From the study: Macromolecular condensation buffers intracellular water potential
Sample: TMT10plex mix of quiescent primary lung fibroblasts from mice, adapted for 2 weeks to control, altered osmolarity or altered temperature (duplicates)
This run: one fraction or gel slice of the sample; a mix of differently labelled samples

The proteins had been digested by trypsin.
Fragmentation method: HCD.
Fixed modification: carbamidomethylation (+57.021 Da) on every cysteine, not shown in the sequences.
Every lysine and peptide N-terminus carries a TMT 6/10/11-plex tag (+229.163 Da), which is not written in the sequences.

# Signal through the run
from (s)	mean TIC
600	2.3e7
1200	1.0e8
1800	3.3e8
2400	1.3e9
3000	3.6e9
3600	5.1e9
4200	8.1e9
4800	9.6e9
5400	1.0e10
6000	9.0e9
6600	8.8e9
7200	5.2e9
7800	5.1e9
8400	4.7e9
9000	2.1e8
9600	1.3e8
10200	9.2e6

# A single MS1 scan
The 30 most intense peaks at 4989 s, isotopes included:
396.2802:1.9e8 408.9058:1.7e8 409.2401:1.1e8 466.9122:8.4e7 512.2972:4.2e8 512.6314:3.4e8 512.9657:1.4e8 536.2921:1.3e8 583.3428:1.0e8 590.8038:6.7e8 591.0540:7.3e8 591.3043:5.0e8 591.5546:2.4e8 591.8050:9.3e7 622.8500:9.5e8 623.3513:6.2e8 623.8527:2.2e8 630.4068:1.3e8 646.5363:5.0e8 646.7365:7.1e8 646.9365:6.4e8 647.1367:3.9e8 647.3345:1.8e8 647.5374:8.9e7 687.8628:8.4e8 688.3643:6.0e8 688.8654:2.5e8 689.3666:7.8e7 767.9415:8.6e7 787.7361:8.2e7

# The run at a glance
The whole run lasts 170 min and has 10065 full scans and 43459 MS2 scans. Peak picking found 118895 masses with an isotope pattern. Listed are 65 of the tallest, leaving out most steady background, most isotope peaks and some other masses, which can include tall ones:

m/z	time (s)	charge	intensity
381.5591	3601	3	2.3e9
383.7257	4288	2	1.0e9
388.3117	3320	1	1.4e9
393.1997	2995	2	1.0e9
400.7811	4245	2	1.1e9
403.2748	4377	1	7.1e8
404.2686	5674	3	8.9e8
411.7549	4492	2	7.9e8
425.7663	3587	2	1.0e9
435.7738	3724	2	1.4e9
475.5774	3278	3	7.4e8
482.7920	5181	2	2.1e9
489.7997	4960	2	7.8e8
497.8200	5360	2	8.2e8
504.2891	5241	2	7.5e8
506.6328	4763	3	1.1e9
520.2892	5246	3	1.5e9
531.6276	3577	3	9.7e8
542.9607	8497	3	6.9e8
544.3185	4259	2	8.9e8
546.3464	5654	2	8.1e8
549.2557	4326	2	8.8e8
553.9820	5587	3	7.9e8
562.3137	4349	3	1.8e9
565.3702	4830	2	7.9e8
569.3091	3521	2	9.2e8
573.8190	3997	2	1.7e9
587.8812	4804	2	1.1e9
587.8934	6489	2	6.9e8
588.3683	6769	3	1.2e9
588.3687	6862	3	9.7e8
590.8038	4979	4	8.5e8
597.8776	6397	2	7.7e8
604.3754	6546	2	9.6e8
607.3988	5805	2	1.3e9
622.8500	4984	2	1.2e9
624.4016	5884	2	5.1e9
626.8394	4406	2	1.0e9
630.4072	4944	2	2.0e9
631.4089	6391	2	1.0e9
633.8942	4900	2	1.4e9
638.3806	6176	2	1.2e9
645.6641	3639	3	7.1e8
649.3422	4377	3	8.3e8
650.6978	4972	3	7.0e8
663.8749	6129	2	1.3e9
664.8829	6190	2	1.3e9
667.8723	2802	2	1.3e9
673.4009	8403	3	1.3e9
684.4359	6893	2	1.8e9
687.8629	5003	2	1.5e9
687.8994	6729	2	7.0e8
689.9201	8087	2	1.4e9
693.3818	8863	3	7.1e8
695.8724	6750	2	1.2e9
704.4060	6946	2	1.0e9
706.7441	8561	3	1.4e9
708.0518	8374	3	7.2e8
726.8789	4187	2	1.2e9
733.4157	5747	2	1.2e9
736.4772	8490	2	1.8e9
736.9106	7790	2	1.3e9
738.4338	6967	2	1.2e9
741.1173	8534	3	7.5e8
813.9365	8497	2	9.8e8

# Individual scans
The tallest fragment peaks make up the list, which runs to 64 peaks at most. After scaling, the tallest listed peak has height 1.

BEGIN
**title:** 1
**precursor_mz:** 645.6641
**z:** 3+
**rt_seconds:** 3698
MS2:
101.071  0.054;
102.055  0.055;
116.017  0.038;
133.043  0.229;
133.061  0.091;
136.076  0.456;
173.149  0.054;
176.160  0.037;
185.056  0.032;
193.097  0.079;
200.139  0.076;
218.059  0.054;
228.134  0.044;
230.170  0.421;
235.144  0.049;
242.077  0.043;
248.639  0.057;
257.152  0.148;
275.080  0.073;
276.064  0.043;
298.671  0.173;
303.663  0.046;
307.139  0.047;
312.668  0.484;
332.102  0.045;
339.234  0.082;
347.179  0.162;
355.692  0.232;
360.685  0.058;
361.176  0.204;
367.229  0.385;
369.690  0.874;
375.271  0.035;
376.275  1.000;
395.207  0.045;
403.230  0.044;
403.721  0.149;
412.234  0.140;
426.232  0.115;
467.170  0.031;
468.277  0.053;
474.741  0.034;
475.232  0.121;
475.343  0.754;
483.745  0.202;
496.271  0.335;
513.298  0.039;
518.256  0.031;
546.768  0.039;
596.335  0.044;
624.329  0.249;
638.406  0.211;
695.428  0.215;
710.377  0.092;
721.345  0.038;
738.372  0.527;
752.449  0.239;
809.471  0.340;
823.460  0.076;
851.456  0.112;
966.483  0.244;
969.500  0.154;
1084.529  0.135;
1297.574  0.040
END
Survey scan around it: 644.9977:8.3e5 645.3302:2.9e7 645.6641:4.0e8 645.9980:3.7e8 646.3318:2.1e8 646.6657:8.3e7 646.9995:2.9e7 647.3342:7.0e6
Annotated peaks: 101.071 (Q immonium), 102.055 (E immonium), 133.043 (C(cam) immonium), 136.076 (Y immonium), 200.139 (internal NI-CO), 218.059 (internal CG), 228.134 (internal NI), 230.170 (whole tag), 248.639 (b2^2+), 275.080 (internal CGG), 276.064 (internal DC), 303.663 (b3-H2O^2+), 312.668 (b3^2+), 332.102 (internal CGGG), 339.234 (a1), 360.685 (b4-H2O^2+), 361.176 (b4-NH3^2+), 367.229 (b1), 369.690 (b4^2+), 376.275 (y1), 426.232 (b5^2+), 468.277 (a2), 474.741 (b6-H2O^2+), 475.232 (b6-NH3^2+), 475.343 (y2), 483.745 (b6^2+), 496.271 (b2), 596.335 (a3), 624.329 (b3), 638.406 (y3), 695.428 (y4), 710.377 (a4), 721.345 (b4-NH3), 738.372 (b4), 752.449 (y5), 809.471 (y6), 823.460 (a5), 851.456 (b5), 966.483 (b6), 969.500 (y7), 1084.529 (y8), 1297.574 (b10)
Hits:
1. HEQNIDCGGGYVK [near certain]

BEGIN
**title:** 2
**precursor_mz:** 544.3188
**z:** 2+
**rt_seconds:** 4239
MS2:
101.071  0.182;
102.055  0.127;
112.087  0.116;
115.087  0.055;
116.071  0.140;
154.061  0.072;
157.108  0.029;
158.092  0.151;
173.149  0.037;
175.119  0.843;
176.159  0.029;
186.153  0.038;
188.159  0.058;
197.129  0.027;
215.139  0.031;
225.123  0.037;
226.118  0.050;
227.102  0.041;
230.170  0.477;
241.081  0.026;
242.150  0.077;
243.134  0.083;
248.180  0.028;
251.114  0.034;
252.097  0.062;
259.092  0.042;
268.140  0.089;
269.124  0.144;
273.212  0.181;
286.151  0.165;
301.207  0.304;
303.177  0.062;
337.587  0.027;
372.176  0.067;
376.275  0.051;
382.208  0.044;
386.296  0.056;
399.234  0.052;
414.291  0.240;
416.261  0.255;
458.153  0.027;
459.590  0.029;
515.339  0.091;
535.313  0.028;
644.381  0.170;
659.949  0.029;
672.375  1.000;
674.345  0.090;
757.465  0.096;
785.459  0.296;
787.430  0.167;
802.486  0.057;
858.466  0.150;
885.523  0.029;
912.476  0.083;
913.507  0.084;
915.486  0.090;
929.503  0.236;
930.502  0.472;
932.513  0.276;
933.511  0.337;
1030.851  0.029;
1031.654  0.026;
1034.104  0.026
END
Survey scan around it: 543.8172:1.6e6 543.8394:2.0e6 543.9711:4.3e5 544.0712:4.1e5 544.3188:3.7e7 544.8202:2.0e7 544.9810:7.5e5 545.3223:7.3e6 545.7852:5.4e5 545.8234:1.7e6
Annotated peaks: 101.071 (Q immonium), 102.055 (E immonium), 112.087 (R-NH3 immonium), 157.108 (y1-H2O), 158.092 (y1-NH3), 175.119 (y1), 215.139 (internal LE-CO), 225.123 (internal LE-H2O), 230.170 (whole tag), 241.081 (internal EE-H2O), 242.150 (internal LQ), 243.134 (internal LE), 259.092 (internal EE), 273.212 (a1), 286.151 (y2-NH3), 301.207 (b1), 303.177 (y2), 372.176 (internal LEE), 386.296 (a2), 399.234 (y3-NH3), 414.291 (b2), 416.261 (y3), 515.339 (a3), 535.313 (p-H2O^2+), 644.381 (a4), 672.375 (b4), 674.345 (y5), 757.465 (a5), 785.459 (b5), 787.430 (y6)
Hits:
1. ALEELQR [very likely]

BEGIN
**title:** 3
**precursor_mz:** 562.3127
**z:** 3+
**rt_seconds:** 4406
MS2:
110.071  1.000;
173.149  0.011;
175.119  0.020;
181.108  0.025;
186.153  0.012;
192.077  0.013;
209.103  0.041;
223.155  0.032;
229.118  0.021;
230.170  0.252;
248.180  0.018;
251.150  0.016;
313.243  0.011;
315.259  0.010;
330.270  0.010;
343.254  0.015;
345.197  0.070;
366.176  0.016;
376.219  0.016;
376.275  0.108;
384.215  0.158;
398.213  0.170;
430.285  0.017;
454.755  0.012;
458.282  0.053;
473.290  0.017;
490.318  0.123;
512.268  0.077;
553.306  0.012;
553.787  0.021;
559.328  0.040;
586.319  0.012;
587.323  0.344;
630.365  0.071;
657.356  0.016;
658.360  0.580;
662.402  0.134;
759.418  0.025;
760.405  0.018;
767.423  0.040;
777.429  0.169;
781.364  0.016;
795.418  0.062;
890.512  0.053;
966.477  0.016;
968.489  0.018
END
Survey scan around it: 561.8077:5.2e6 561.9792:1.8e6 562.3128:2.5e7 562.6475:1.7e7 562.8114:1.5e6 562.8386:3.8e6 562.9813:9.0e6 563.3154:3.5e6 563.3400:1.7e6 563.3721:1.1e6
Annotated peaks: 110.071 (H immonium), 181.108 (internal AH-CO), 209.103 (internal AH), 223.155 (internal HI-CO), 229.118 (internal ID), 230.170 (whole tag), 251.150 (internal HI), 345.197 (b1), 366.176 (internal HID), 376.275 (y1), 398.213 (b5^2+), 430.285 (a2), 454.755 (b6^2+), 458.282 (b2), 473.290 (y2-NH3), 490.318 (y2), 512.268 (b7^2+), 553.787 (b8-H2O^2+), 559.328 (a3), 587.323 (b3), 630.365 (a4), 658.360 (b4), 662.402 (y4), 759.418 (y5-H2O), 760.405 (y5-NH3), 767.423 (a5), 777.429 (y5), 795.418 (b5), 890.512 (y6)
Hits:
1. DLEAHIDTANK [near certain]

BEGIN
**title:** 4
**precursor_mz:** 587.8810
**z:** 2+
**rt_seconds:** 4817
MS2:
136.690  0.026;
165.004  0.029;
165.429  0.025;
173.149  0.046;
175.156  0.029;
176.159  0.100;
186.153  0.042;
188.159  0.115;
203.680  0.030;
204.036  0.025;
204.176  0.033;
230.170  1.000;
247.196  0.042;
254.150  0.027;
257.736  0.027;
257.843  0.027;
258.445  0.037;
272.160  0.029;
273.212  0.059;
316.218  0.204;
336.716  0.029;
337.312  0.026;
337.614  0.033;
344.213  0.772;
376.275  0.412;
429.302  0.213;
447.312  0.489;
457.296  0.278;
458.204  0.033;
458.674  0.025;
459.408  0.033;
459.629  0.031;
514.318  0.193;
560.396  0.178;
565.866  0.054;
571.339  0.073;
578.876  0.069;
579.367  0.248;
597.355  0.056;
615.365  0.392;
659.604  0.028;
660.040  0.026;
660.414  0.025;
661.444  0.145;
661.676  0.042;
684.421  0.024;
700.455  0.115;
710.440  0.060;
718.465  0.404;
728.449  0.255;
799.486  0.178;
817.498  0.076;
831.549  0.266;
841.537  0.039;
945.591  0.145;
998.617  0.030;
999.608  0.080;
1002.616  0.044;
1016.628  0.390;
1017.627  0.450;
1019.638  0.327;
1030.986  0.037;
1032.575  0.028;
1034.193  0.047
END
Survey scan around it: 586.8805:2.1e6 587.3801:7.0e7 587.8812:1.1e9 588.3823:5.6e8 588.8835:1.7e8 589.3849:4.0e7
Annotated peaks: 230.170 (whole tag), 254.150 (internal LGT-H2O), 272.160 (internal LGT), 316.218 (a1), 344.213 (b1), 376.275 (y1), 429.302 (a2), 447.312 (y2), 457.296 (b2), 514.318 (b3), 560.396 (y3), 578.876 (p-H2O^2+), 579.367 (p-NH3^2+), 597.355 (b4-H2O), 615.365 (b4), 661.444 (y4), 700.455 (y5-H2O), 710.440 (b5-H2O), 718.465 (y5), 728.449 (b5), 799.486 (b6), 831.549 (y6)
Hits:
1. NLGTIAK [near certain]

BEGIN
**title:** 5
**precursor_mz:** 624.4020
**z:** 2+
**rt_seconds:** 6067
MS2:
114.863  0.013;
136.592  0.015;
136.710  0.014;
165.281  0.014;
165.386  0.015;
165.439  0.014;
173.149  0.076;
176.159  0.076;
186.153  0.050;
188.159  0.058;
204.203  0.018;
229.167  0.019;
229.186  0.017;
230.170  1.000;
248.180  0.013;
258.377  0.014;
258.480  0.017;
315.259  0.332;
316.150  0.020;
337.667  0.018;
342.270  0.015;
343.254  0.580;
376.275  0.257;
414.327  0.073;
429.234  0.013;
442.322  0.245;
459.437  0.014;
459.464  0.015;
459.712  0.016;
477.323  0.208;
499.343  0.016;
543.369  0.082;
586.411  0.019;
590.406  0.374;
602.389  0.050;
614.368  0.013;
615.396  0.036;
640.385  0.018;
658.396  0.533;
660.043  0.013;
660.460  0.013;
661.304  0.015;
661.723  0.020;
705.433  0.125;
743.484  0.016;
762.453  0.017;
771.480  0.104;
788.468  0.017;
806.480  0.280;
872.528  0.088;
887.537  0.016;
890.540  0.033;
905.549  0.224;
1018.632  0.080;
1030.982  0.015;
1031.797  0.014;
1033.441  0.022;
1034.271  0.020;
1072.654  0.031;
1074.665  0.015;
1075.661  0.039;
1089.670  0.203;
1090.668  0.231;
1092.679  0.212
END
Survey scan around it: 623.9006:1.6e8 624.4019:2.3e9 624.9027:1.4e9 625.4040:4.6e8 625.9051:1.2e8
Annotated peaks: 230.170 (whole tag), 315.259 (a1), 316.150 (internal VTD), 343.254 (b1), 376.275 (y1), 414.327 (a2), 429.234 (internal VTDL), 442.322 (b2), 477.323 (y2), 543.369 (b3), 590.406 (y3), 615.396 (p-H2O^2+), 640.385 (b4-H2O), 658.396 (b4), 705.433 (y4), 743.484 (a5), 771.480 (b5), 788.468 (y5-H2O), 806.480 (y5), 872.528 (b6), 887.537 (y6-H2O), 905.549 (y6)
Hits:
1. LVTDLTK [near certain]

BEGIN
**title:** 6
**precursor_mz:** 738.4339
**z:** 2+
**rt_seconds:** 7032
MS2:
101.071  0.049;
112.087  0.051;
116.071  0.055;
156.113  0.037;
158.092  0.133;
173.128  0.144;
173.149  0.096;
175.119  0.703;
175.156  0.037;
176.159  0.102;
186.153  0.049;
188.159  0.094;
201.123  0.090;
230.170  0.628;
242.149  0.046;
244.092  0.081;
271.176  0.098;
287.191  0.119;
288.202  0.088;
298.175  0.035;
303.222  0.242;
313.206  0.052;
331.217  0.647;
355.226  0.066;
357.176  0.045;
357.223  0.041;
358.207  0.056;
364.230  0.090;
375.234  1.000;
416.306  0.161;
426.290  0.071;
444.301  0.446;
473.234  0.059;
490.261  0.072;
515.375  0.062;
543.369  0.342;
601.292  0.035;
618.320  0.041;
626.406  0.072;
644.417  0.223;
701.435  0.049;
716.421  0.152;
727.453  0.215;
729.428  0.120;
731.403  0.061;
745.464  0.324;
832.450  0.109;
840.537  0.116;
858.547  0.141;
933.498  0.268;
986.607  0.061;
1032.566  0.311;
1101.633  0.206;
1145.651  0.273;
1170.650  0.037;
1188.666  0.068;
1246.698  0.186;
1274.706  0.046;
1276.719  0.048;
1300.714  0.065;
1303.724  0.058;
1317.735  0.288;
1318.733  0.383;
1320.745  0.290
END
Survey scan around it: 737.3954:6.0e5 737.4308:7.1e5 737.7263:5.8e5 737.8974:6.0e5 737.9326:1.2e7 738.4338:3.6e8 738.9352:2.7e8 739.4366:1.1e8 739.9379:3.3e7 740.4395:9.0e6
Annotated peaks: 101.071 (Q immonium), 112.087 (R-NH3 immonium), 158.092 (y1-NH3), 173.128 (internal VT-CO), 175.119 (y1), 201.123 (internal VT), 230.170 (whole tag), 242.149 (internal LQ), 244.092 (internal QD), 271.176 (y2-NH3), 288.202 (y2), 303.222 (a1), 331.217 (b1), 357.176 (internal LQD), 357.223 (y3-H2O), 358.207 (y3-NH3), 375.234 (y3), 416.306 (a2), 426.290 (b2-H2O), 444.301 (b2), 473.234 (y4-NH3), 490.261 (y4), 515.375 (a3), 543.369 (b3), 601.292 (y5-NH3), 618.320 (y5), 626.406 (b4-H2O), 644.417 (b4), 727.453 (b5-H2O), 729.428 (p-H2O^2+), 731.403 (y6), 745.464 (b5), 832.450 (y7), 840.537 (b6-H2O), 858.547 (b6), 933.498 (y8), 986.607 (b7), 1032.566 (y9), 1101.633 (b8), 1145.651 (y10), 1170.650 (b9-H2O), 1188.666 (b9)
Hits:
1. TIVTTLQDSIR [near certain]

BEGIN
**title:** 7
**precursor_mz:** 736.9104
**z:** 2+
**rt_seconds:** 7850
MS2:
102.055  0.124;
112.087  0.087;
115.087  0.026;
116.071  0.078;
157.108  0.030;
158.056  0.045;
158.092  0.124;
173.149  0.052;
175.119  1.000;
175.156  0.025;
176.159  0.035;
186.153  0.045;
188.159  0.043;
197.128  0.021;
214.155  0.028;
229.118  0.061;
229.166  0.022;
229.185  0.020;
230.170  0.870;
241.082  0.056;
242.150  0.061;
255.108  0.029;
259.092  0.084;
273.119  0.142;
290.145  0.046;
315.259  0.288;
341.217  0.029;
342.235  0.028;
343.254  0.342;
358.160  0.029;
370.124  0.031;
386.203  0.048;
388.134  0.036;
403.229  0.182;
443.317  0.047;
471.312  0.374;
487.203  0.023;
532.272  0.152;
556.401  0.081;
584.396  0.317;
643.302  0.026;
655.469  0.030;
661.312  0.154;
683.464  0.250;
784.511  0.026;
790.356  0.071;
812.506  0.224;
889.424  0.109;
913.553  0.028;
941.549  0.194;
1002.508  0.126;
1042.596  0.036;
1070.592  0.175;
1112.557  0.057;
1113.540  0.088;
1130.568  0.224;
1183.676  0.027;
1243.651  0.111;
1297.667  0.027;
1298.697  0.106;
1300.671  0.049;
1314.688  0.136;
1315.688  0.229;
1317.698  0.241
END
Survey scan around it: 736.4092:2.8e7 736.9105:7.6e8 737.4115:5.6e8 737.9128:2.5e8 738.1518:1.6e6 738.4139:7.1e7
Annotated peaks: 102.055 (E immonium), 112.087 (R-NH3 immonium), 157.108 (y1-H2O), 158.092 (y1-NH3), 175.119 (y1), 214.155 (internal QL-CO), 229.118 (internal VE), 230.170 (whole tag), 241.082 (internal EE-H2O), 242.150 (internal QL), 259.092 (internal EE), 273.119 (y2-NH3), 290.145 (y2), 315.259 (a1), 341.217 (internal QLV), 343.254 (b1), 358.160 (internal VEE), 370.124 (internal EEE-H2O), 386.203 (y3-NH3), 388.134 (internal EEE), 403.229 (y3), 443.317 (a2), 471.312 (b2), 487.203 (internal VEEE), 532.272 (y4), 556.401 (a3), 584.396 (b3), 643.302 (y5-H2O), 655.469 (a4), 661.312 (y5), 683.464 (b4), 784.511 (a5), 790.356 (y6), 812.506 (b5), 889.424 (y7), 913.553 (a6), 941.549 (b6), 1002.508 (y8), 1042.596 (a7), 1070.592 (b7), 1112.557 (y9-H2O), 1113.540 (y9-NH3), 1130.568 (y9), 1183.676 (b8), 1298.697 (b9)
Hits:
1. IQLVEEELDR [near certain]

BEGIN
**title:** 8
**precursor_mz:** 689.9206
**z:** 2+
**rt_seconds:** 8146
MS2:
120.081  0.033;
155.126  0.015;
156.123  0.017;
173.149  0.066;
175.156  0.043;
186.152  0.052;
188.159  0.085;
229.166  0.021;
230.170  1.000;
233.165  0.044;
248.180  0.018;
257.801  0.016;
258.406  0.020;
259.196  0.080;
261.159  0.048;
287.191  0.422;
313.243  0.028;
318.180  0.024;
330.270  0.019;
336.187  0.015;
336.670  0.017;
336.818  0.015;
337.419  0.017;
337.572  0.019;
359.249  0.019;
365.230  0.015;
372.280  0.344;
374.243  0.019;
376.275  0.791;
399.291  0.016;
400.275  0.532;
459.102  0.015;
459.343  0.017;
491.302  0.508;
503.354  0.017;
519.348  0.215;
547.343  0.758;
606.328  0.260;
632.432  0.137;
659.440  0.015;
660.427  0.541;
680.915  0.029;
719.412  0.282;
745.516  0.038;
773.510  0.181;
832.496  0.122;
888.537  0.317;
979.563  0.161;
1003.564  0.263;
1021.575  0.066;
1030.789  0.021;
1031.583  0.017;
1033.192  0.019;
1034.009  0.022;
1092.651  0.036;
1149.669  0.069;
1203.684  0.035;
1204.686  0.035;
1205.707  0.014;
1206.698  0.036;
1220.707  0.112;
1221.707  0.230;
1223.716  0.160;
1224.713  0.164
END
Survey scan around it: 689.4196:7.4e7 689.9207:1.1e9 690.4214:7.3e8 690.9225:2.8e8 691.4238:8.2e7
Annotated peaks: 120.081 (F immonium), 230.170 (whole tag), 233.165 (internal LF-CO), 259.196 (a1), 261.159 (internal LF), 287.191 (b1), 359.249 (y1-NH3), 372.280 (a2), 374.243 (internal LFI), 376.275 (y1), 400.275 (b2), 491.302 (y2), 519.348 (a3), 547.343 (b3), 606.328 (y3), 632.432 (a4), 660.427 (b4), 680.915 (p-H2O^2+), 719.412 (y4), 745.516 (a5), 773.510 (b5), 832.496 (y5), 888.537 (b6), 979.563 (y6), 1003.564 (b7), 1092.651 (y7)
Hits:
1. GLFIIDDK [near certain]

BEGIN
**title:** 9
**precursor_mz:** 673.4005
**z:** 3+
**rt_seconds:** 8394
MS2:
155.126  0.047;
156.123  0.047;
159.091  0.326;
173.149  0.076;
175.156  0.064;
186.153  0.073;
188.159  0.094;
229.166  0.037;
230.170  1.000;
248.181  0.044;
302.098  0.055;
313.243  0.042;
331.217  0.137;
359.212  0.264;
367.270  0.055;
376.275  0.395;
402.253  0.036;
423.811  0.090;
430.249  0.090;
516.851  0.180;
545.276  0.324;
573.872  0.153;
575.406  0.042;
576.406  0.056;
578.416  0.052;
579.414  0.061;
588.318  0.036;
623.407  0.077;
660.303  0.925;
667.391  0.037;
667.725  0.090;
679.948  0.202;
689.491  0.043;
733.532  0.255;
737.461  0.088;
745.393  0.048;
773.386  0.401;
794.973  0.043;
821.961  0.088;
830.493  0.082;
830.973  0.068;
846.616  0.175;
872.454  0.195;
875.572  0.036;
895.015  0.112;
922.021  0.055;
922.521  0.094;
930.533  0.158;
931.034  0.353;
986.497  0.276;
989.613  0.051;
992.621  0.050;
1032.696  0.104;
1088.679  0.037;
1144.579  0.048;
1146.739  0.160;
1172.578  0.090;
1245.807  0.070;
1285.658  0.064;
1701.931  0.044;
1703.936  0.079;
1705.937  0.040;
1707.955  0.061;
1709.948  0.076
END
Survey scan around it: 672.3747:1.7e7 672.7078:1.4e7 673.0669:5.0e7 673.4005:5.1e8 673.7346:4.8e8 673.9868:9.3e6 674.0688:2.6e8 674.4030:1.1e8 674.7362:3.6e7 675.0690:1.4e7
Annotated peaks: 159.091 (W immonium), 230.170 (whole tag), 302.098 (internal ADD), 331.217 (a1), 359.212 (b1), 367.270 (y2^2+), 376.275 (y1), 402.253 (a2), 423.811 (y3^2+), 430.249 (b2), 516.851 (y4^2+), 545.276 (b3), 573.872 (y5^2+), 623.407 (y6^2+), 660.303 (b4), 667.391 (p-H2O^3+), 667.725 (p-NH3^3+), 679.948 (y7^2+), 733.532 (y2), 737.461 (y8^2+), 745.393 (a5), 773.386 (b5), 794.973 (y9^2+), 821.961 (b10^2+), 830.493 (y10^2+), 846.616 (y3), 872.454 (b6), 986.497 (b7), 1032.696 (y4), 1144.579 (a8), 1146.739 (y5), 1172.578 (b8), 1245.807 (y6), 1285.658 (b9)
Hits:
1. EADDIVNWLKK [near certain]

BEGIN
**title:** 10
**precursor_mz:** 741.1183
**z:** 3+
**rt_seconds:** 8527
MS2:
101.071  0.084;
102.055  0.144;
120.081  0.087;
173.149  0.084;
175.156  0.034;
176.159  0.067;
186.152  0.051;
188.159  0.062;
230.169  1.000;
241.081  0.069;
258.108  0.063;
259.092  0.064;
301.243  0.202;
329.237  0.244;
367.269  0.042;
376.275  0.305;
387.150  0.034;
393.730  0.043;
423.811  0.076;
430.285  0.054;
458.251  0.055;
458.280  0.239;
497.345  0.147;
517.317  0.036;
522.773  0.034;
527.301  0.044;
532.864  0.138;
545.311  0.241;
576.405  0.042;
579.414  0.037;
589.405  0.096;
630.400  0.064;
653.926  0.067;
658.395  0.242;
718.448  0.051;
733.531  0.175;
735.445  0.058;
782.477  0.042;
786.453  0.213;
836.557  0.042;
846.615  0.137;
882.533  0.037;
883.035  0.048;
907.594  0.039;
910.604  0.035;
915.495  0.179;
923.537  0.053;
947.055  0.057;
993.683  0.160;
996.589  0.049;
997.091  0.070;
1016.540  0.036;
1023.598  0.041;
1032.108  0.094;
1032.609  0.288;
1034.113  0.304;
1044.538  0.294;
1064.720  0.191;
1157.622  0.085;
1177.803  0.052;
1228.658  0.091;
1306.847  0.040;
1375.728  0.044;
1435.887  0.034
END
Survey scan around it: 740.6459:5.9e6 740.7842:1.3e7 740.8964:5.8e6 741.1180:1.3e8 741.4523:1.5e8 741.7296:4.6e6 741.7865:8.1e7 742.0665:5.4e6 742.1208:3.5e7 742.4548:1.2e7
Annotated peaks: 101.071 (Q immonium), 102.055 (E immonium), 120.081 (F immonium), 230.169 (whole tag), 241.081 (internal EE-H2O), 258.108 (internal QE), 259.092 (internal EE), 301.243 (a1), 329.237 (b1), 367.269 (y2^2+), 376.275 (y1), 387.150 (internal QEE), 423.811 (y3^2+), 430.285 (a2), 458.280 (b2), 497.345 (y4^2+), 517.317 (a3), 527.301 (b3-H2O), 532.864 (y5^2+), 545.311 (b3), 589.405 (y6^2+), 630.400 (a4), 653.926 (y7^2+), 658.395 (b4), 718.448 (y8^2+), 733.531 (y2), 735.445 (p-NH3^3+), 782.477 (y9^2+), 786.453 (b5), 846.615 (y3), 882.533 (y11^2+), 883.035 (y11^2+ M+1), 915.495 (b6), 923.537 (b12^2+), 947.055 (y12^2+), 993.683 (y4), 1016.540 (a7), 1044.538 (b7), 1064.720 (y5), 1157.622 (b8), 1177.803 (y6), 1228.658 (b9), 1306.847 (y7), 1375.728 (b10), 1435.887 (y8)
Hits:
1. VESLQEEIAFLKK [near certain]

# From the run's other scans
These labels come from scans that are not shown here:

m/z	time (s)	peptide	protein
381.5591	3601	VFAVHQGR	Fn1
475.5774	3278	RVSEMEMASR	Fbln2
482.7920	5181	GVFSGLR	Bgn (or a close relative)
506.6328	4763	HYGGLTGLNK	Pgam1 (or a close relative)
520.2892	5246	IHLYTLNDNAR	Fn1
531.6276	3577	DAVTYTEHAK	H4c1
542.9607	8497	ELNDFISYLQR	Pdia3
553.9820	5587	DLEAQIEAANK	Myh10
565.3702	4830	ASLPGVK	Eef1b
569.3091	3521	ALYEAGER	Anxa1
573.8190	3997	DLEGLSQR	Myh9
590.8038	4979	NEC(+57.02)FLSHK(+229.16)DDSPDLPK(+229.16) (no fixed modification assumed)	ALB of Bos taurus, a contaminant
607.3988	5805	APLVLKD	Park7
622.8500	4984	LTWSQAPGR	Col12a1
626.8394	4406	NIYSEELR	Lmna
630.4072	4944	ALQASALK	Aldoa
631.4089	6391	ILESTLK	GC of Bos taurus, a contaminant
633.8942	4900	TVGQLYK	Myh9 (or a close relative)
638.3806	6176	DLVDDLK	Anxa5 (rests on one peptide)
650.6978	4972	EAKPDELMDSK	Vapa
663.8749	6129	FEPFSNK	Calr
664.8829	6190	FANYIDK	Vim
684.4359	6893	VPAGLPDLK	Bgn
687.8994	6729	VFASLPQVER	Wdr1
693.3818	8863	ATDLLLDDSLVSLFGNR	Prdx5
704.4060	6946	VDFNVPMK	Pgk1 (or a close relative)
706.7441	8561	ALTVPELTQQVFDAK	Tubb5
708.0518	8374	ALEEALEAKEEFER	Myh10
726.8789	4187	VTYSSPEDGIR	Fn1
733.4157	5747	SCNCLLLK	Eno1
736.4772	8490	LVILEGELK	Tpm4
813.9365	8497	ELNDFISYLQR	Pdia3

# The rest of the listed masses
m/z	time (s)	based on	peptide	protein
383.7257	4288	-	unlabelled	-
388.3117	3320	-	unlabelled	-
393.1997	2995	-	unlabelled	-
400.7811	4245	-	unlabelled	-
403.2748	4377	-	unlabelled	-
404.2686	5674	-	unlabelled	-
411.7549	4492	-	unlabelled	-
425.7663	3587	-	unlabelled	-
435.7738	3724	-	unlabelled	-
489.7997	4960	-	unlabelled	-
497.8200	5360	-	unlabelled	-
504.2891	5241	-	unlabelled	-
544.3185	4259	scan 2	ALEELQR	Ckap4 (or a close relative)
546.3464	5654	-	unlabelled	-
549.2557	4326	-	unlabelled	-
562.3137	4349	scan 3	DLEAHIDTANK	Myh9
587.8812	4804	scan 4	NLGTIAK	Hsp90b1 (or a close relative)
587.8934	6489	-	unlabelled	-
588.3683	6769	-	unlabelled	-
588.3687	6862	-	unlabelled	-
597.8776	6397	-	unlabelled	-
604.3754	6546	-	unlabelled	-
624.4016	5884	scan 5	LVTDLTK	ALB of Bos taurus, a contaminant
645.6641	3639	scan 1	HEQNIDCGGGYVK	Calr
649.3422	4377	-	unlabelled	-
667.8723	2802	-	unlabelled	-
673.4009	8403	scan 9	EADDIVNWLKK	P4hb
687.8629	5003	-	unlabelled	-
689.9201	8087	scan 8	GLFIIDDK	Prdx4 (or a close relative)
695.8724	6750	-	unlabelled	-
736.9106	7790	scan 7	IQLVEEELDR	Tpm1 (or a close relative)
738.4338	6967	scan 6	TIVTTLQDSIR	Thbs1
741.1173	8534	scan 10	VESLQEEIAFLKK	Vim

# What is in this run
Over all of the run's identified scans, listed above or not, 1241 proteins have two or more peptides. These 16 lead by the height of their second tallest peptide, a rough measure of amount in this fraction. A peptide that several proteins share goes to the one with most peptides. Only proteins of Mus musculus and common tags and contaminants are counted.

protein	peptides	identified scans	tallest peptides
Fibronectin (Fn1, P11276)	44	254	2.3e9 2.3e9 1.5e9
Biglycan (Bgn, P28653)	9	50	2.1e9 1.8e9 2.7e7
Myosin-9 (Myh9, Q8VDD5)	34	222	1.8e9 1.7e9 1.4e9
Albumin (ALB, P02769, Bos taurus), a common contaminant	36	196	5.1e9 8.5e8 8.2e8
Vimentin (Vim, P20152)	14	48	1.3e9 7.5e8 7.0e7
Myosin-10 (Myh10, Q61879)	15	42	7.9e8 7.2e8 5.2e8
Calreticulin (Calr, P14211)	5	55	1.3e9 7.1e8 7.7e7
Peroxiredoxin-5, mitochondrial (Prdx5, P99029)	9	43	7.1e8 6.3e8 4.0e8
Collagen alpha-1(XII) chain (Col12a1, Q60847)	28	114	1.2e9 5.9e8 5.6e8
Elongation factor 1-beta (Eef1b, O70251)	2	10	7.9e8 5.3e8
Filamin-A (Flna, Q8BTM8)	24	99	6.3e8 5.2e8 3.6e8
L-lactate dehydrogenase A chain (Ldha, P06151)	11	46	6.6e8 4.8e8 1.2e8
Alpha-2-HS-glycoprotein (AHSG, P12763, Bos taurus), a common contaminant	3	17	6.0e8 4.8e8 1.0e7
Annexin A1 (Anxa1, P10107)	4	40	9.2e8 4.7e8 3.9e7
Cytoskeleton-associated protein 4 (Ckap4, Q8BMK4)	10	44	8.9e8 4.6e8 4.3e8
Fructose-bisphosphate aldolase A (Aldoa, P05064)	9	32	2.0e9 4.6e8 1.3e8

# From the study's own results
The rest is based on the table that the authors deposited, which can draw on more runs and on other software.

Proteome of quiescent primary mouse lung fibroblasts adapted for two weeks to hyperosmotic medium (rows 1–300 of 902)

Confluent, non-dividing primary mouse lung fibroblasts were kept for two weeks at 37 °C in medium raised to 450 mOsm/l with sucrose, and compared with cells in 350 mOsm/l medium. Cells respond to sustained hypertonic stress by taking up or making small organic osmolytes, and the study asked whether longer-term adaptation also reshapes proteins that affect how much free water the cytoplasm holds.

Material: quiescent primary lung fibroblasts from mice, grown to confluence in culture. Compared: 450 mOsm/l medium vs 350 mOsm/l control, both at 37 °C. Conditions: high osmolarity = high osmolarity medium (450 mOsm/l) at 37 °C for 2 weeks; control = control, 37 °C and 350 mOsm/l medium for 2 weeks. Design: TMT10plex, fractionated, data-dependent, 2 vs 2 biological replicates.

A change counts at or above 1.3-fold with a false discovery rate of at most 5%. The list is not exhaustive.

Of 7082 proteins compared, 425 were higher and 477 lower in “high osmolarity” than in “control”.

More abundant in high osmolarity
- Sod3 (Extracellular superoxide dismutase [Cu-Zn]) [O09164]; 6.7×, 2/2 agree
- Akr1c18 (Aldo-keto reductase family 1 member C18) [Q8K023]; 3.2×, 2/2 agree
- Hspa4l (Heat shock 70 kDa protein 4L) [P48722]; 3×, 2/2 agree
- Pdpn (Podoplanin) [Q62011]; 2.9×, 2/2 agree
- Ctsh (Pro-cathepsin H) [P49935]; 2.9×, 2/2 agree
- Akr1b1 (Aldo-keto reductase family 1 member B1) [P45376]; 2.8×, 2/2 agree
- Slc2a1 (Solute carrier family 2, facilitated glucose transporter member 1) [P17809]; 2.7×, 2/2 agree
- Pfkfb3 (6-phosphofructo-2-kinase/fructose-2,6-biphosphatase 3) [A2AUP3]; 2.7×, 2/2 agree
- Ptgs2 (Prostaglandin G/H synthase 2) [Q05769]; 2.6×, 2/2 agree
- Slpi (Antileukoproteinase) [P97430]; 2.5×, 2/2 agree
- Slc5a3 (Sodium/myo-inositol cotransporter) [Q9JKZ2]; 2.5×, 2/2 agree
- S100a6 (Protein S100-A6) [P14069]; 2.4×, 2/2 agree
- Tmem94 (Transmembrane protein 94) [Q7TSH8]; 2.4×, 2/2 agree
- Cd14 (Monocyte differentiation antigen CD14) [P10810]; 2.3×, 2/2 agree
- Ppp3r1 (Calcineurin subunit B type 1) [Q63810]; 2.3×, 2/2 agree
- Cd1d2/Cd1d1 (Antigen-presenting glycoprotein CD1d2) [P11610]; 2.3×, 2/2 agree
- Tnfrsf22 (Tumor necrosis factor receptor superfamily member 22) [Q9ER62]; 2.2×, 2/2 agree
- Fdft1 (Squalene synthase) [P53798]; 2.2×, 2/2 agree
- Smpd1 (Sphingomyelin phosphodiesterase) [Q04519]; 2.2×, 2/2 agree
- Slc15a4 (Solute carrier family 15 member 4) [Q91W98]; 2.2×, 2/2 agree
- Slc35f6 (Solute carrier family 35 member F6) [Q8VE96]; 2.2×, 2/2 agree
- Calm3/Calm2/Calm1 (Calmodulin-3) [P0DP28]; 2.1×, 2/2 agree
- Npc1 (NPC intracellular cholesterol transporter 1) [O35604]; 2.1×, 2/2 agree
- Zfp36l1 (mRNA decay activator protein ZFP36L1) [P23950]; 2×, 2/2 agree
- Mmp13 (Collagenase 3) [P33435]; 2×, 2/2 agree
- Desi2 (Deubiquitinase DESI2) [Q9D291]; 2×, 2/2 agree
- Mfsd8 (Major facilitator superfamily domain-containing protein 8) [Q8BH31]; 2×, 2/2 agree
- Fabp5 (Fatty acid-binding protein 5) [Q05816]; 2×, 2/2 agree
- Srebf2 (Sterol regulatory element-binding protein 2) [Q3U1N2]; 2×, 2/2 agree
- Cfap97 (Cilia- and flagella-associated protein 97) [Q6ZPR1]; 2×, 2/2 agree
- Tmem106b (Transmembrane protein 106B) [Q80X71]; 2×, 2/2 agree
- Recql5 (ATP-dependent DNA helicase Q5) [Q8VID5]; 2×, 2/2 agree
- Sc5d (Lathosterol oxidase) [O88822]; 2×, 2/2 agree
- Gaa (Lysosomal alpha-glucosidase) [P70699]; 2×, 2/2 agree
- Fabp3 (Fatty acid-binding protein, heart) [P11404]; 1.9×, 2/2 agree
- Sumo3 (Small ubiquitin-related modifier 3) [Q9Z172]; 1.9×, 2/2 agree
- Slc38a2 (Sodium-coupled neutral amino acid symporter 2) [Q8CFE6]; 1.9×, 2/2 agree
- Hspa1b (Heat shock 70 kDa protein 1B) [P17879]; 1.9×, 2/2 agree
- Pip4p1 (Type 1 phosphatidylinositol 4,5-bisphosphate 4-phosphatase) [Q3TWL2]; 1.9×, 2/2 agree
- Serf2 (Small EDRK-rich factor 2) [P84102]; 1.9×, 2/2 agree
- Arl8b (ADP-ribosylation factor-like protein 8B) [Q9CQW2]; 1.9×, 2/2 agree
- Ckap2 (Cytoskeleton-associated protein 2) [Q3V1H1]; 1.9×, 2/2 agree
- Abhd14b (Putative protein-lysine deacylase ABHD14B) [Q8VCR7]; 1.9×, 2/2 agree
- Daam2 (Disheveled-associated activator of morphogenesis 2) [Q80U19]; 1.8×, 2/2 agree
- Mark1 (Serine/threonine-protein kinase MARK1) [Q8VHJ5]; 1.8×, 2/2 agree
- Atraid (All-trans retinoic acid-induced differentiation factor) [Q6PGD0]; 1.8×, 2/2 agree
- Slc38a1 (Sodium-coupled neutral amino acid symporter 1) [Q8K2P7]; 1.8×, 2/2 agree
- Tppp (Tubulin polymerization-promoting protein) [Q7TQD2]; 1.8×, 2/2 agree
- Amd1/Amd2 (S-adenosylmethionine decarboxylase proenzyme 1) [P0DMN7]; 1.8×, 2/2 agree
- Pbxip1 (Pre-B-cell leukemia transcription factor-interacting protein 1) [Q3TVI8]; 1.8×, 2/2 agree
- Scarb2 (Lysosome membrane protein 2) [O35114]; 1.8×, 2/2 agree
- Lamp2 (Lysosome-associated membrane glycoprotein 2) [P17047]; 1.8×, 2/2 agree
- Trim46 (Tripartite motif-containing protein 46) [Q7TNM2]; 1.8×, 2/2 agree
- Clk1 (Dual specificity protein kinase CLK1) [P22518]; 1.8×, 2/2 agree
- Galm (Galactose mutarotase) [Q8K157]; 1.8×, 2/2 agree
- Bdh1 (D-beta-hydroxybutyrate dehydrogenase, mitochondrial) [Q80XN0]; 1.8×, 2/2 agree
- Gla (Alpha-galactosidase A) [P51569]; 1.8×, 2/2 agree
- Crybg1 (Crystallin beta-gamma domain containing 1) [E9PVP1]; 1.8×, 2/2 agree
- Dpp7 (Dipeptidyl peptidase 2) [Q9ET22]; 1.8×, 2/2 agree
- Adm (Pro-adrenomedullin) [P97297]; 1.8×, 2/2 agree
- Pcsk5 (Proprotein convertase subtilisin/kexin type 5) [Q04592]; 1.7×, 2/2 agree
- Cryab (Alpha-crystallin B chain) [P23927]; 1.7×, 2/2 agree
- Plin2 (Perilipin-2) [P43883]; 1.7×, 2/2 agree
- Adamts1 (A disintegrin and metalloproteinase with thrombospondin motifs 1) [P97857]; 1.7×, 2/2 agree
- Basp1 (Brain acid soluble protein 1) [Q91XV3]; 1.7×, 2/2 agree
- Bdh2 (Dehydrogenase/reductase SDR family member 6) [Q8JZV9]; 1.7×, 2/2 agree
- Hsph1 (Heat shock protein 105 kDa) [Q61699]; 1.7×, 2/2 agree
- Hmox1 (Heme oxygenase 1) [P14901]; 1.7×, 2/2 agree
- Cd63 (CD63 antigen) [P41731]; 1.7×, 2/2 agree
- Dap (Death-associated protein 1) [Q91XC8]; 1.7×, 2/2 agree
- Atg4c (Cysteine protease ATG4C) [Q811C2]; 1.7×, 2/2 agree
- Ampd3 (AMP deaminase 3) [O08739]; 1.7×, 2/2 agree
- Ldlr (Low-density lipoprotein receptor) [P35951]; 1.7×, 2/2 agree
- Nisch (Nischarin) [Q80TM9]; 1.7×, 2/2 agree
- Abhd5 (1-acylglycerol-3-phosphate O-acyltransferase ABHD5) [Q9DBL9]; 1.7×, 2/2 agree
- Cx3cl1 (Fractalkine) [O35188]; 1.7×, 2/2 agree
- Msmo1 (Methylsterol monooxygenase 1) [Q9CRA4]; 1.7×, 2/2 agree
- Cebpb (CCAAT/enhancer-binding protein beta) [P28033]; 1.7×, 2/2 agree
- Mapk6 (Mitogen-activated protein kinase 6) [Q61532]; 1.7×, 2/2 agree
- Slc11a2 (Natural resistance-associated macrophage protein 2) [P49282]; 1.7×, 2/2 agree
- Fyco1 (FYVE and coiled-coil domain-containing protein 1) [Q8VDC1]; 1.6×, 2/2 agree
- Ssr3 (Translocon-associated protein subunit gamma) [Q9DCF9]; 1.6×, 2/2 agree
- Sulf1 (Extracellular sulfatase Sulf-1) [Q8K007]; 1.6×, 2/2 agree
- Casp12 (Caspase-12) [O08736]; 1.6×, 2/2 agree
- Acat3 (Acetyl CoA transferase-like protein) [Q8R4V3]; 1.6×, 2/2 agree
- Hgsnat (Heparan-alpha-glucosaminide N-acetyltransferase) [Q3UDW8]; 1.6×, 2/2 agree
- Plscr1 (Phospholipid scramblase 1) [Q9JJ00]; 1.6×, 2/2 agree
- Prph (Peripherin) [P15331]; 1.6×, 2/2 agree
- Bcl3 (B-cell lymphoma 3 protein homolog) [Q9Z2F6]; 1.6×, 2/2 agree
- Ier5 (Immediate early response gene 5 protein) [O89113]; 1.6×, 2/2 agree
- Gabarapl2 (Gamma-aminobutyric acid receptor-associated protein-like 2) [P60521]; 1.6×, 2/2 agree
- Fuca1 (Tissue alpha-L-fucosidase) [Q99LJ1]; 1.6×, 2/2 agree
- Prxl2a (Peroxiredoxin-like 2A) [Q9CYH2]; 1.6×, 2/2 agree
- Sqle (Squalene monooxygenase) [P52019]; 1.6×, 2/2 agree
- H2-T23 (H-2 class I histocompatibility antigen, D-37 alpha chain) [P06339]; 1.6×, 2/2 agree
- Selenbp1/Selenbp2 (Methanethiol oxidase) [P17563]; 1.6×, 2/2 agree
- Cnksr3 (Connector enhancer of kinase suppressor of ras 3) [Q8BMA3]; 1.6×, 2/2 agree
- Jam2 (Junctional adhesion molecule B) [Q9JI59]; 1.6×, 2/2 agree
- Slc2a3 (Solute carrier family 2, facilitated glucose transporter member 3) [P32037]; 1.6×, 2/2 agree
- Clk4 (Dual specificity protein kinase CLK4) [O35493]; 1.6×, 2/2 agree
- Ctnnal1 (Alpha-catulin) [O88327]; 1.6×, 2/2 agree
- Slc7a6 (Y+L amino acid transporter 2) [Q8BGK6]; 1.6×, 2/2 agree
- Ldhd (Probable D-lactate dehydrogenase, mitochondrial) [Q7TNG8]; 1.6×, 2/2 agree
- Fmo2 (Dimethylaniline monooxygenase [N-oxide-forming] 2) [Q8K2I3]; 1.6×, 2/2 agree
- Gstt3 (glutathione transferase) [G3UX05]; 1.6×, 2/2 agree
- Fam110c (Protein FAM110C) [Q8VE94]; 1.6×, 2/2 agree
- Casp4 (Caspase-4) [P70343]; 1.6×, 2/2 agree
- Procr (Endothelial protein C receptor) [Q64695]; 1.6×, 2/2 agree
- Slit2 (Slit homolog 2 protein) [Q9R1B9]; 1.6×, 2/2 agree
- Glmp (Glycosylated lysosomal membrane protein) [Q9JHJ3]; 1.6×, 2/2 agree
- Ndufb7 (NADH dehydrogenase [ubiquinone] 1 beta subcomplex subunit 7) [Q9CR61]; 1.6×, 2/2 agree
- Zc3h6 (Zinc finger CCCH domain-containing protein 6) [Q8BYK8]; 1.6×, 2/2 agree
- Ndrg1 (Protein NDRG1) [Q62433]; 1.5×, 2/2 agree
- Vkorc1 (Vitamin K epoxide reductase complex subunit 1) [Q9CRC0]; 1.5×, 2/2 agree
- Plxdc2 (Plexin domain-containing protein 2) [Q9DC11]; 1.5×, 2/2 agree
- Serpinb9 (Leukocyte elastase inhibitor) [O08797]; 1.5×, 2/2 agree
- Slc25a19 (Mitochondrial thiamine pyrophosphate carrier) [Q9DAM5]; 1.5×, 2/2 agree
- Igf1r (Insulin-like growth factor 1 receptor) [Q60751]; 1.5×, 2/2 agree
- Atp8a1 (Phospholipid-transporting ATPase IA) [P70704]; 1.5×, 2/2 agree
- Rubcn (Run domain Beclin-1-interacting and cysteine-rich domain-containing protein) [Q80U62]; 1.5×, 2/2 agree
- S100a4 (Protein S100-A4) [P07091]; 1.5×, 2/2 agree
- Tnks (Poly [ADP-ribose] polymerase tankyrase-1) [Q6PFX9]; 1.5×, 2/2 agree
- Hectd1 (E3 ubiquitin-protein ligase HECTD1) [Q69ZR2]; 1.5×, 2/2 agree
- Tgoln1 (Trans-Golgi network integral membrane protein 1) [Q62313]; 1.5×, 2/2 agree
- Vamp7 (Vesicle-associated membrane protein 7) [P70280]; 1.5×, 2/2 agree
- Pgghg (Protein-glucosylgalactosylhydroxylysine glucosidase) [Q8BP56]; 1.5×, 2/2 agree
- Tcirg1 (V-type proton ATPase subunit a) [Q9JL12]; 1.5×, 2/2 agree
- Znf428 (Zinc finger protein 428) [Q8C1M2]; 1.5×, 2/2 agree
- Isyna1 (Inositol-3-phosphate synthase 1) [Q9JHU9]; 1.5×, 2/2 agree
- Cab39l (Calcium-binding protein 39-like) [Q9DB16]; 1.5×, 2/2 agree
- Leprot (Leptin receptor gene-related protein) [O89013]; 1.5×, 2/2 agree
- Fbxo22 (F-box only protein 22) [Q78JE5]; 1.5×, 2/2 agree
- Dcun1d2 (DCN1-like protein 2) [Q8BZJ7]; 1.5×, 2/2 agree
- Lamp1 (Lysosome-associated membrane glycoprotein 1) [P11438]; 1.5×, 2/2 agree
- Layn (Layilin) [Q8C351]; 1.5×, 2/2 agree
- Tuba4a (Tubulin alpha-4A chain) [P68368]; 1.5×, 2/2 agree
- Tmem223 (Transmembrane protein 223) [Q9CQE2]; 1.5×, 2/2 agree
- Gls (Glutaminase kidney isoform, mitochondrial) [D3Z7P3]; 1.5×, 2/2 agree
- Efnb2 (Ephrin-B2) [P52800]; 1.5×, 2/2 agree
- Grem1 (Gremlin-1) [O70326]; 1.5×, 2/2 agree
- Uap1l1 (UDP-N-acetylhexosamine pyrophosphorylase-like protein 1) [Q3TW96]; 1.5×, 2/2 agree
- Arl8a (ADP-ribosylation factor-like protein 8A) [Q8VEH3]; 1.5×, 2/2 agree
- Serpini1 (Neuroserpin) [O35684]; 1.5×, 2/2 agree
- Spryd3 (B30.2/SPRY domain-containing protein) [Q3UIZ3]; 1.5×, 2/2 agree
- Gm2a (Ganglioside GM2 activator) [Q60648]; 1.5×, 2/2 agree
- Ric8b (Chaperone Ric-8B) [Q80XE1]; 1.5×, 2/2 agree
- Gstm5 (Glutathione S-transferase Mu 5) [P48774]; 1.5×, 2/2 agree
- Clcn5 (H(+)/Cl(-) exchange transporter 5) [Q9WVD4]; 1.5×, 2/2 agree
- Ap1ar (AP1AR) [E9PYF7]; 1.5×, 2/2 agree
- Olfml2b (Olfactomedin-like protein 2B) [Q3V1G4]; 1.5×, 2/2 agree

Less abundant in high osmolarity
- Ddit3 (DNA damage-inducible transcript 3 protein) [P35639]; 4.9×, 2/2 agree
- Sparc (SPARC) [P07214]; 3.2×, 2/2 agree
- Ppic (Peptidyl-prolyl cis-trans isomerase C) [P30412]; 3.1×, 2/2 agree
- Ankrd26 (Ankyrin repeat domain-containing protein 26) [Q811D2]; 3.1×, 2/2 agree
- Mthfd2 (Bifunctional methylenetetrahydrofolate dehydrogenase/cyclohydrolase, mitochondrial) [P18155]; 2.9×, 2/2 agree
- Kif15 (Kinesin-like protein KIF15) [Q6P9L6]; 2.9×, 2/2 agree
- Mgp (Matrix Gla protein) [P19788]; 2.8×, 2/2 agree
- Mypop (Myb-related transcription factor, partner of profilin) [Q8R4U1]; 2.7×, 2/2 agree
- Dop1a (Protein DOP1A) [Q8BL99]; 2.6×, 2/2 agree
- Tmem135 (Transmembrane protein 135) [Q9CYV5]; 2.6×, 2/2 agree
- Cercam (Inactive glycosyltransferase 25 family member 3) [A3KGW5]; 2.6×, 2/2 agree
- Nfx1 (Transcriptional repressor NF-X1) [B1AY10]; 2.6×, 2/2 agree
- Col2a1 (Collagen alpha-1(II) chain) [P28481]; 2.6×, 2/2 agree
- Rrm2 (Ribonucleoside-diphosphate reductase subunit M2) [P11157]; 2.5×, 2/2 agree
- Col1a1 (Collagen alpha-1(I) chain) [P11087]; 2.5×, 2/2 agree
- Sytl1 (Synaptotagmin-like protein 1) [Q99N80]; 2.5×, 2/2 agree
- Mgmt (Methylated-DNA--protein-cysteine methyltransferase) [P26187]; 2.3×, 2/2 agree
- Cpe (Carboxypeptidase E) [Q00493]; 2.3×, 2/2 agree
- Asns (Asparagine synthetase [glutamine-hydrolyzing]) [Q61024]; 2.2×, 2/2 agree
- Txnip (Thioredoxin-interacting protein) [Q8BG60]; 2.2×, 2/2 agree
- Slc1a5 (Neutral amino acid transporter B(0)) [P51912]; 2.2×, 2/2 agree
- Chst14 (Carbohydrate sulfotransferase 14) [Q80V53]; 2.2×, 2/2 agree
- Omd (Osteomodulin) [O35103]; 2.2×, 2/2 agree
- P3h2 (Prolyl 3-hydroxylase 2) [Q8CG71]; 2.1×, 2/2 agree
- Col3a1 (Collagen alpha-1(III) chain) [P08121]; 2.1×, 2/2 agree
- Creld2 (Protein disulfide isomerase Creld2) [Q9CYA0]; 2.1×, 2/2 agree
- Gatm (Glycine amidinotransferase, mitochondrial) [Q9D964]; 2.1×, 2/2 agree
- Rnaset2b/Rnaset2a (Ribonuclease T2-B) [C0HKG6]; 2×, 2/2 agree
- Fstl1 (Follistatin-related protein 1) [Q62356]; 2×, 2/2 agree
- Ubald2 (UBA-like domain-containing protein 2) [Q8BQH4]; 2×, 2/2 agree
- Sdf4 (45 kDa calcium-binding protein) [Q61112]; 2×, 2/2 agree
- Adamts14 (A disintegrin-like and metallopeptidase (Reprolysin type) with thrombospondin type 1 motif, 14) [B2RXX5]; 2×, 2/2 agree
- Thbs4 (Thrombospondin-4) [Q9Z1T2]; 2×, 2/2 agree
- Spats2l (SPATS2-like protein) [Q91WJ7]; 2×, 2/2 agree
- Col5a2 (Collagen alpha-2(V) chain) [Q3U962]; 2×, 2/2 agree
- Ttc3 (E3 ubiquitin-protein ligase TTC3) [O88196]; 2×, 2/2 agree
- Hsp90b1 (Endoplasmin) [P08113]; 2×, 2/2 agree
- F3 (Tissue factor) [P20352]; 2×, 2/2 agree
- H1-2 (Histone H1.2) [P15864]; 2×, 2/2 agree
- Gtse1 (G2 and S phase-expressed protein 1) [Q8R080]; 2×, 2/2 agree
- Fgf21 (Fibroblast growth factor 21) [Q9JJN1]; 2×, 2/2 agree
- Loxl2 (Lysyl oxidase homolog 2) [P58022]; 1.9×, 2/2 agree
- Cth (Cystathionine gamma-lyase) [Q8VCN5]; 1.9×, 2/2 agree
- Golm1 (Golgi membrane protein 1) [Q91XA2]; 1.9×, 2/2 agree
- Ppib (Peptidyl-prolyl cis-trans isomerase B) [P24369]; 1.9×, 2/2 agree
- Nfxl1 (Nuclear transcription factor, X-box binding-like 1) [E9Q8I7]; 1.9×, 2/2 agree
- Tyms (Thymidylate synthase) [P07607]; 1.9×, 2/2 agree
- Rpf1 (Ribosome production factor 1) [Q7TND5]; 1.9×, 2/2 agree
- Dock4 (Dedicator of cytokinesis protein 4) [P59764]; 1.9×, 2/2 agree
- Mcm2 (DNA replication licensing factor MCM2) [P97310]; 1.9×, 2/2 agree
- Lman2 (Vesicular integral-membrane protein VIP36) [Q9DBH5]; 1.9×, 2/2 agree
- Mcm4 (DNA replication licensing factor MCM4) [P49717]; 1.9×, 2/2 agree
- Pdia4 (Protein disulfide-isomerase A4) [P08003]; 1.9×, 2/2 agree
- Alpl (Alkaline phosphatase, tissue-nonspecific isozyme) [P09242]; 1.8×, 2/2 agree
- Igf1 (Insulin-like growth factor 1) [P05017]; 1.8×, 2/2 agree
- Dstyk (Dual serine/threonine and tyrosine protein kinase) [Q6XUX1]; 1.8×, 2/2 agree
- Cxcl12 (Stromal cell-derived factor 1) [P40224]; 1.8×, 2/2 agree
- Cthrc1 (Collagen triple helix repeat-containing protein 1) [Q9D1D6]; 1.8×, 2/2 agree
- Col1a2 (Collagen alpha-2(I) chain) [Q01149]; 1.8×, 2/2 agree
- Bst2 (Bone marrow stromal antigen 2) [Q8R2Q8]; 1.8×, 2/2 agree
- Hspa5 (Endoplasmic reticulum chaperone BiP) [P20029]; 1.8×, 2/2 agree
- Ifi30 (Gamma-interferon-inducible lysosomal thiol reductase) [Q9ESY9]; 1.8×, 2/2 agree
- Utp11 (Probable U3 small nucleolar RNA-associated protein 11) [Q9CZJ1]; 1.8×, 2/2 agree
- Rpl24 (Large ribosomal subunit protein eL24) [Q8BP67]; 1.8×, 2/2 agree
- Slc3a2 (Amino acid transporter heavy chain SLC3A2) [P10852]; 1.8×, 2/2 agree
- Ogn (Mimecan) [Q62000]; 1.8×, 2/2 agree
- Psph (Phosphoserine phosphatase) [Q99LS3]; 1.8×, 2/2 agree
- Ifnar2 (Interferon alpha/beta receptor 2) [O35664]; 1.8×, 2/2 agree
- Rrs1 (Ribosome biogenesis regulatory protein homolog) [Q9CYH6]; 1.8×, 2/2 agree
- Stmn1 (Stathmin) [P54227]; 1.8×, 2/2 agree
- Spty2d1 (Protein SPT2 homolog) [Q68FG3]; 1.8×, 2/2 agree
- H1-0 (Histone H1.0) [P10922]; 1.8×, 2/2 agree
- Ank2 (Ankyrin-2) [Q8C8R3]; 1.8×, 2/2 agree
- Rpl14 (Large ribosomal subunit protein eL14) [Q9CR57]; 1.7×, 2/2 agree
- Kif23 (Kinesin-like protein KIF23) [E9Q5G3]; 1.7×, 2/2 agree
- Spon2 (Spondin-2) [Q8BMS2]; 1.7×, 2/2 agree
- Zc2hc1a (Zinc finger C2HC domain-containing protein 1A) [Q8BJH1]; 1.7×, 2/2 agree
- Srf (Serum response factor) [Q9JM73]; 1.7×, 2/2 agree
- Cd44 (CD44 antigen) [Q3UNN2]; 1.7×, 2/2 agree
- Erap1 (Endoplasmic reticulum aminopeptidase 1) [Q9EQH2]; 1.7×, 2/2 agree
- Chchd5 (Coiled-coil-helix-coiled-coil-helix domain-containing protein 5) [Q9CQP3]; 1.7×, 2/2 agree
- Kctd18 (Potassium channel tetramerisation domain containing 18) [E0CZ26]; 1.7×, 2/2 agree
- Cenpp (Centromere protein P) [Q9CZ92]; 1.7×, 2/2 agree
- Pcolce (Procollagen C-endopeptidase enhancer 1) [Q61398]; 1.7×, 2/2 agree
- Reck (Reversion-inducing cysteine-rich protein with Kazal motifs) [Q9Z0J1]; 1.7×, 2/2 agree
- Ctla2a (Protein CTLA-2-alpha) [P12399]; 1.7×, 2/2 agree
- Adamts12 (A disintegrin and metalloproteinase with thrombospondin motifs 12) [Q811B3]; 1.7×, 2/2 agree
- H1-1 (Histone H1.1) [P43275]; 1.7×, 2/2 agree
- Shmt2 (Serine hydroxymethyltransferase, mitochondrial) [Q9CZN7]; 1.7×, 2/2 agree
- Prg4 (Proteoglycan 4) [Q9JM99]; 1.7×, 2/2 agree
- Nenf (Neudesin) [Q9CQ45]; 1.7×, 2/2 agree
- Manf (Mesencephalic astrocyte-derived neurotrophic factor) [Q9CXI5]; 1.7×, 2/2 agree
- Mt2 (Metallothionein-2) [P02798]; 1.7×, 2/2 agree
- Smarcd1 (SWI/SNF-related matrix-associated actin-dependent regulator of chromatin subfamily D member 1) [Q61466]; 1.7×, 2/2 agree
- Metrnl (Meteorin-like protein) [Q8VE43]; 1.7×, 2/2 agree
- Slc7a5 (Large neutral amino acids transporter small subunit 1) [Q9Z127]; 1.7×, 2/2 agree
- Podxl2 (Podocalyxin-like protein 2) [Q8CAE9]; 1.7×, 2/2 agree
- Inafm2 (InaF motif containing 2) [A0A1L1STD6]; 1.7×, 2/2 agree
- Qsox1 (Sulfhydryl oxidase 1) [Q8BND5]; 1.7×, 2/2 agree
- Fbn1 (Fibrillin-1) [Q61554]; 1.7×, 2/2 agree
- Trap1 (Heat shock protein 75 kDa, mitochondrial) [Q9CQN1]; 1.7×, 2/2 agree
- Dhfr (Dihydrofolate reductase) [P00375]; 1.7×, 2/2 agree
- Cox17 (Cytochrome c oxidase copper chaperone) [P56394]; 1.7×, 2/2 agree
- Mcm6 (DNA replication licensing factor MCM6) [P97311]; 1.6×, 2/2 agree
- Slco2a1 (Solute carrier organic anion transporter family member 2A1) [Q9EPT5]; 1.6×, 2/2 agree
- H1f10 (H1 histone family, member X) [Q80ZM5]; 1.6×, 2/2 agree
- Golm2 (Protein GOLM2) [Q6P2L7]; 1.6×, 2/2 agree
- Fbln1 (Fibulin-1) [Q08879]; 1.6×, 2/2 agree
- Col11a1 (Collagen alpha-1(XI) chain) [Q61245]; 1.6×, 2/2 agree
- Ptbp2 (Polypyrimidine tract-binding protein 2) [Q91Z31]; 1.6×, 2/2 agree
- Ccn4 (CCN family member 4) [O54775]; 1.6×, 2/2 agree
- Pum3 (Pumilio homolog 3) [Q8BKS9]; 1.6×, 2/2 agree
- H3c2/H3c1 (Histone H3.2) [P84228]; 1.6×, 2/2 agree
- Znf654 (Zinc finger protein 654) [Q9DAU9]; 1.6×, 2/2 agree
- Col5a3 (Collagen type V alpha 3 chain) [Q9JLI2]; 1.6×, 2/2 agree
- Crabp2 (Cellular retinoic acid-binding protein 2) [P22935]; 1.6×, 2/2 agree
- Pcolce2 (Procollagen C-endopeptidase enhancer 2) [Q8R4W6]; 1.6×, 2/2 agree
- Poll (DNA polymerase lambda) [Q9QXE2]; 1.6×, 2/2 agree
- Oxsm (3-oxoacyl-[acyl-carrier-protein] synthase, mitochondrial) [Q9D404]; 1.6×, 2/2 agree
- Ngly1 (Peptide-N(4)-(N-acetyl-beta-glucosaminyl)asparagine amidase) [Q9JI78]; 1.6×, 2/2 agree
- Serpinh1 (Serpin H1) [P19324]; 1.6×, 2/2 agree
- Mrps18a (Large ribosomal subunit protein mL66) [Q99N85]; 1.6×, 2/2 agree
- Loxl3 (Lysyl oxidase homolog 3) [Q9Z175]; 1.6×, 2/2 agree
- Crebzf (CREB/ATF bZIP transcription factor) [Q91ZR3]; 1.6×, 2/2 agree
- Col5a1 (Collagen alpha-1(V) chain) [O88207]; 1.6×, 2/2 agree
- Brix1 (Ribosome biogenesis protein BRX1 homolog) [Q9DCA5]; 1.6×, 2/2 agree
- Sec11c (Signal peptidase complex catalytic subunit SEC11C) [Q9D8V7]; 1.6×, 2/2 agree
- B4galt4 (Beta-1,4-galactosyltransferase 4) [Q9JJ04]; 1.6×, 2/2 agree
- Serpinf1 (Pigment epithelium-derived factor) [P97298]; 1.6×, 2/2 agree
- Pck2 (Phosphoenolpyruvate carboxykinase [GTP], mitochondrial) [Q8BH04]; 1.6×, 2/2 agree
- Itgb4 (Integrin beta-4) [A2A863]; 1.6×, 2/2 agree
- Aldh1l2 (Mitochondrial 10-formyltetrahydrofolate dehydrogenase) [Q8K009]; 1.6×, 2/2 agree
- Crim1 (Cysteine-rich motor neuron 1 protein) [Q9JLL0]; 1.6×, 2/2 agree
- Rpl34 (Large ribosomal subunit protein eL34) [Q9D1R9]; 1.6×, 2/2 agree
- Prc1 (Protein regulator of cytokinesis 1) [Q99K43]; 1.6×, 2/2 agree
- Prrx2 (Paired mesoderm homeobox protein 2) [Q06348]; 1.6×, 2/2 agree
- Cgref1 (Cell growth regulator with EF hand domain protein 1) [Q8R1U2]; 1.6×, 2/2 agree
- Mcm3 (DNA replication licensing factor MCM3) [P25206]; 1.6×, 2/2 agree
- Mcrip2 (MAPK regulated corepressor interacting protein 2) [Q9CQB2]; 1.6×, 2/2 agree
- Disp1 (Protein dispatched homolog 1) [Q3TDN0]; 1.6×, 2/2 agree
- Msrb3 (Methionine-R-sulfoxide reductase B3, mitochondrial) [Q8BU85]; 1.6×, 2/2 agree
- Ccdc88b (Coiled-coil domain-containing protein 88B) [Q4QRL3]; 1.6×, 2/2 agree
- Pals2 (Protein PALS2) [Q9JLB0]; 1.6×, 2/2 agree
- Mfap2 (Microfibrillar-associated protein 2) [P55002]; 1.6×, 2/2 agree
- Gar1 (H/ACA ribonucleoprotein complex subunit 1) [Q9CY66]; 1.6×, 2/2 agree
- Enpp3 (Ectonucleotide pyrophosphatase/phosphodiesterase family member 3) [Q6DYE8]; 1.6×, 2/2 agree
- Phgdh (D-3-phosphoglycerate dehydrogenase) [Q61753]; 1.6×, 2/2 agree
- Hhipl1 (HHIP-like protein 1) [Q14DK5]; 1.6×, 2/2 agree
- Kat2b (Histone acetyltransferase KAT2B) [Q9JHD1]; 1.6×, 2/2 agree
- Msi1 (RNA-binding protein Musashi homolog 1) [Q61474]; 1.6×, 2/2 agree

Known hypertonicity-response proteins rise, notably the sodium/myo-inositol cotransporter SLC5A3 and aldose reductase AKR1B1, which accumulate the osmolytes myo-inositol and sorbitol, alongside the glucose transporter SLC2A1 and PFKFB3. Fibrillar collagens (types I, II and III), SPARC and the stress transcription factor DDIT3 (CHOP) are lower. The medium was made hypertonic with sucrose, so effects of sucrose itself cannot be separated from those of osmolarity.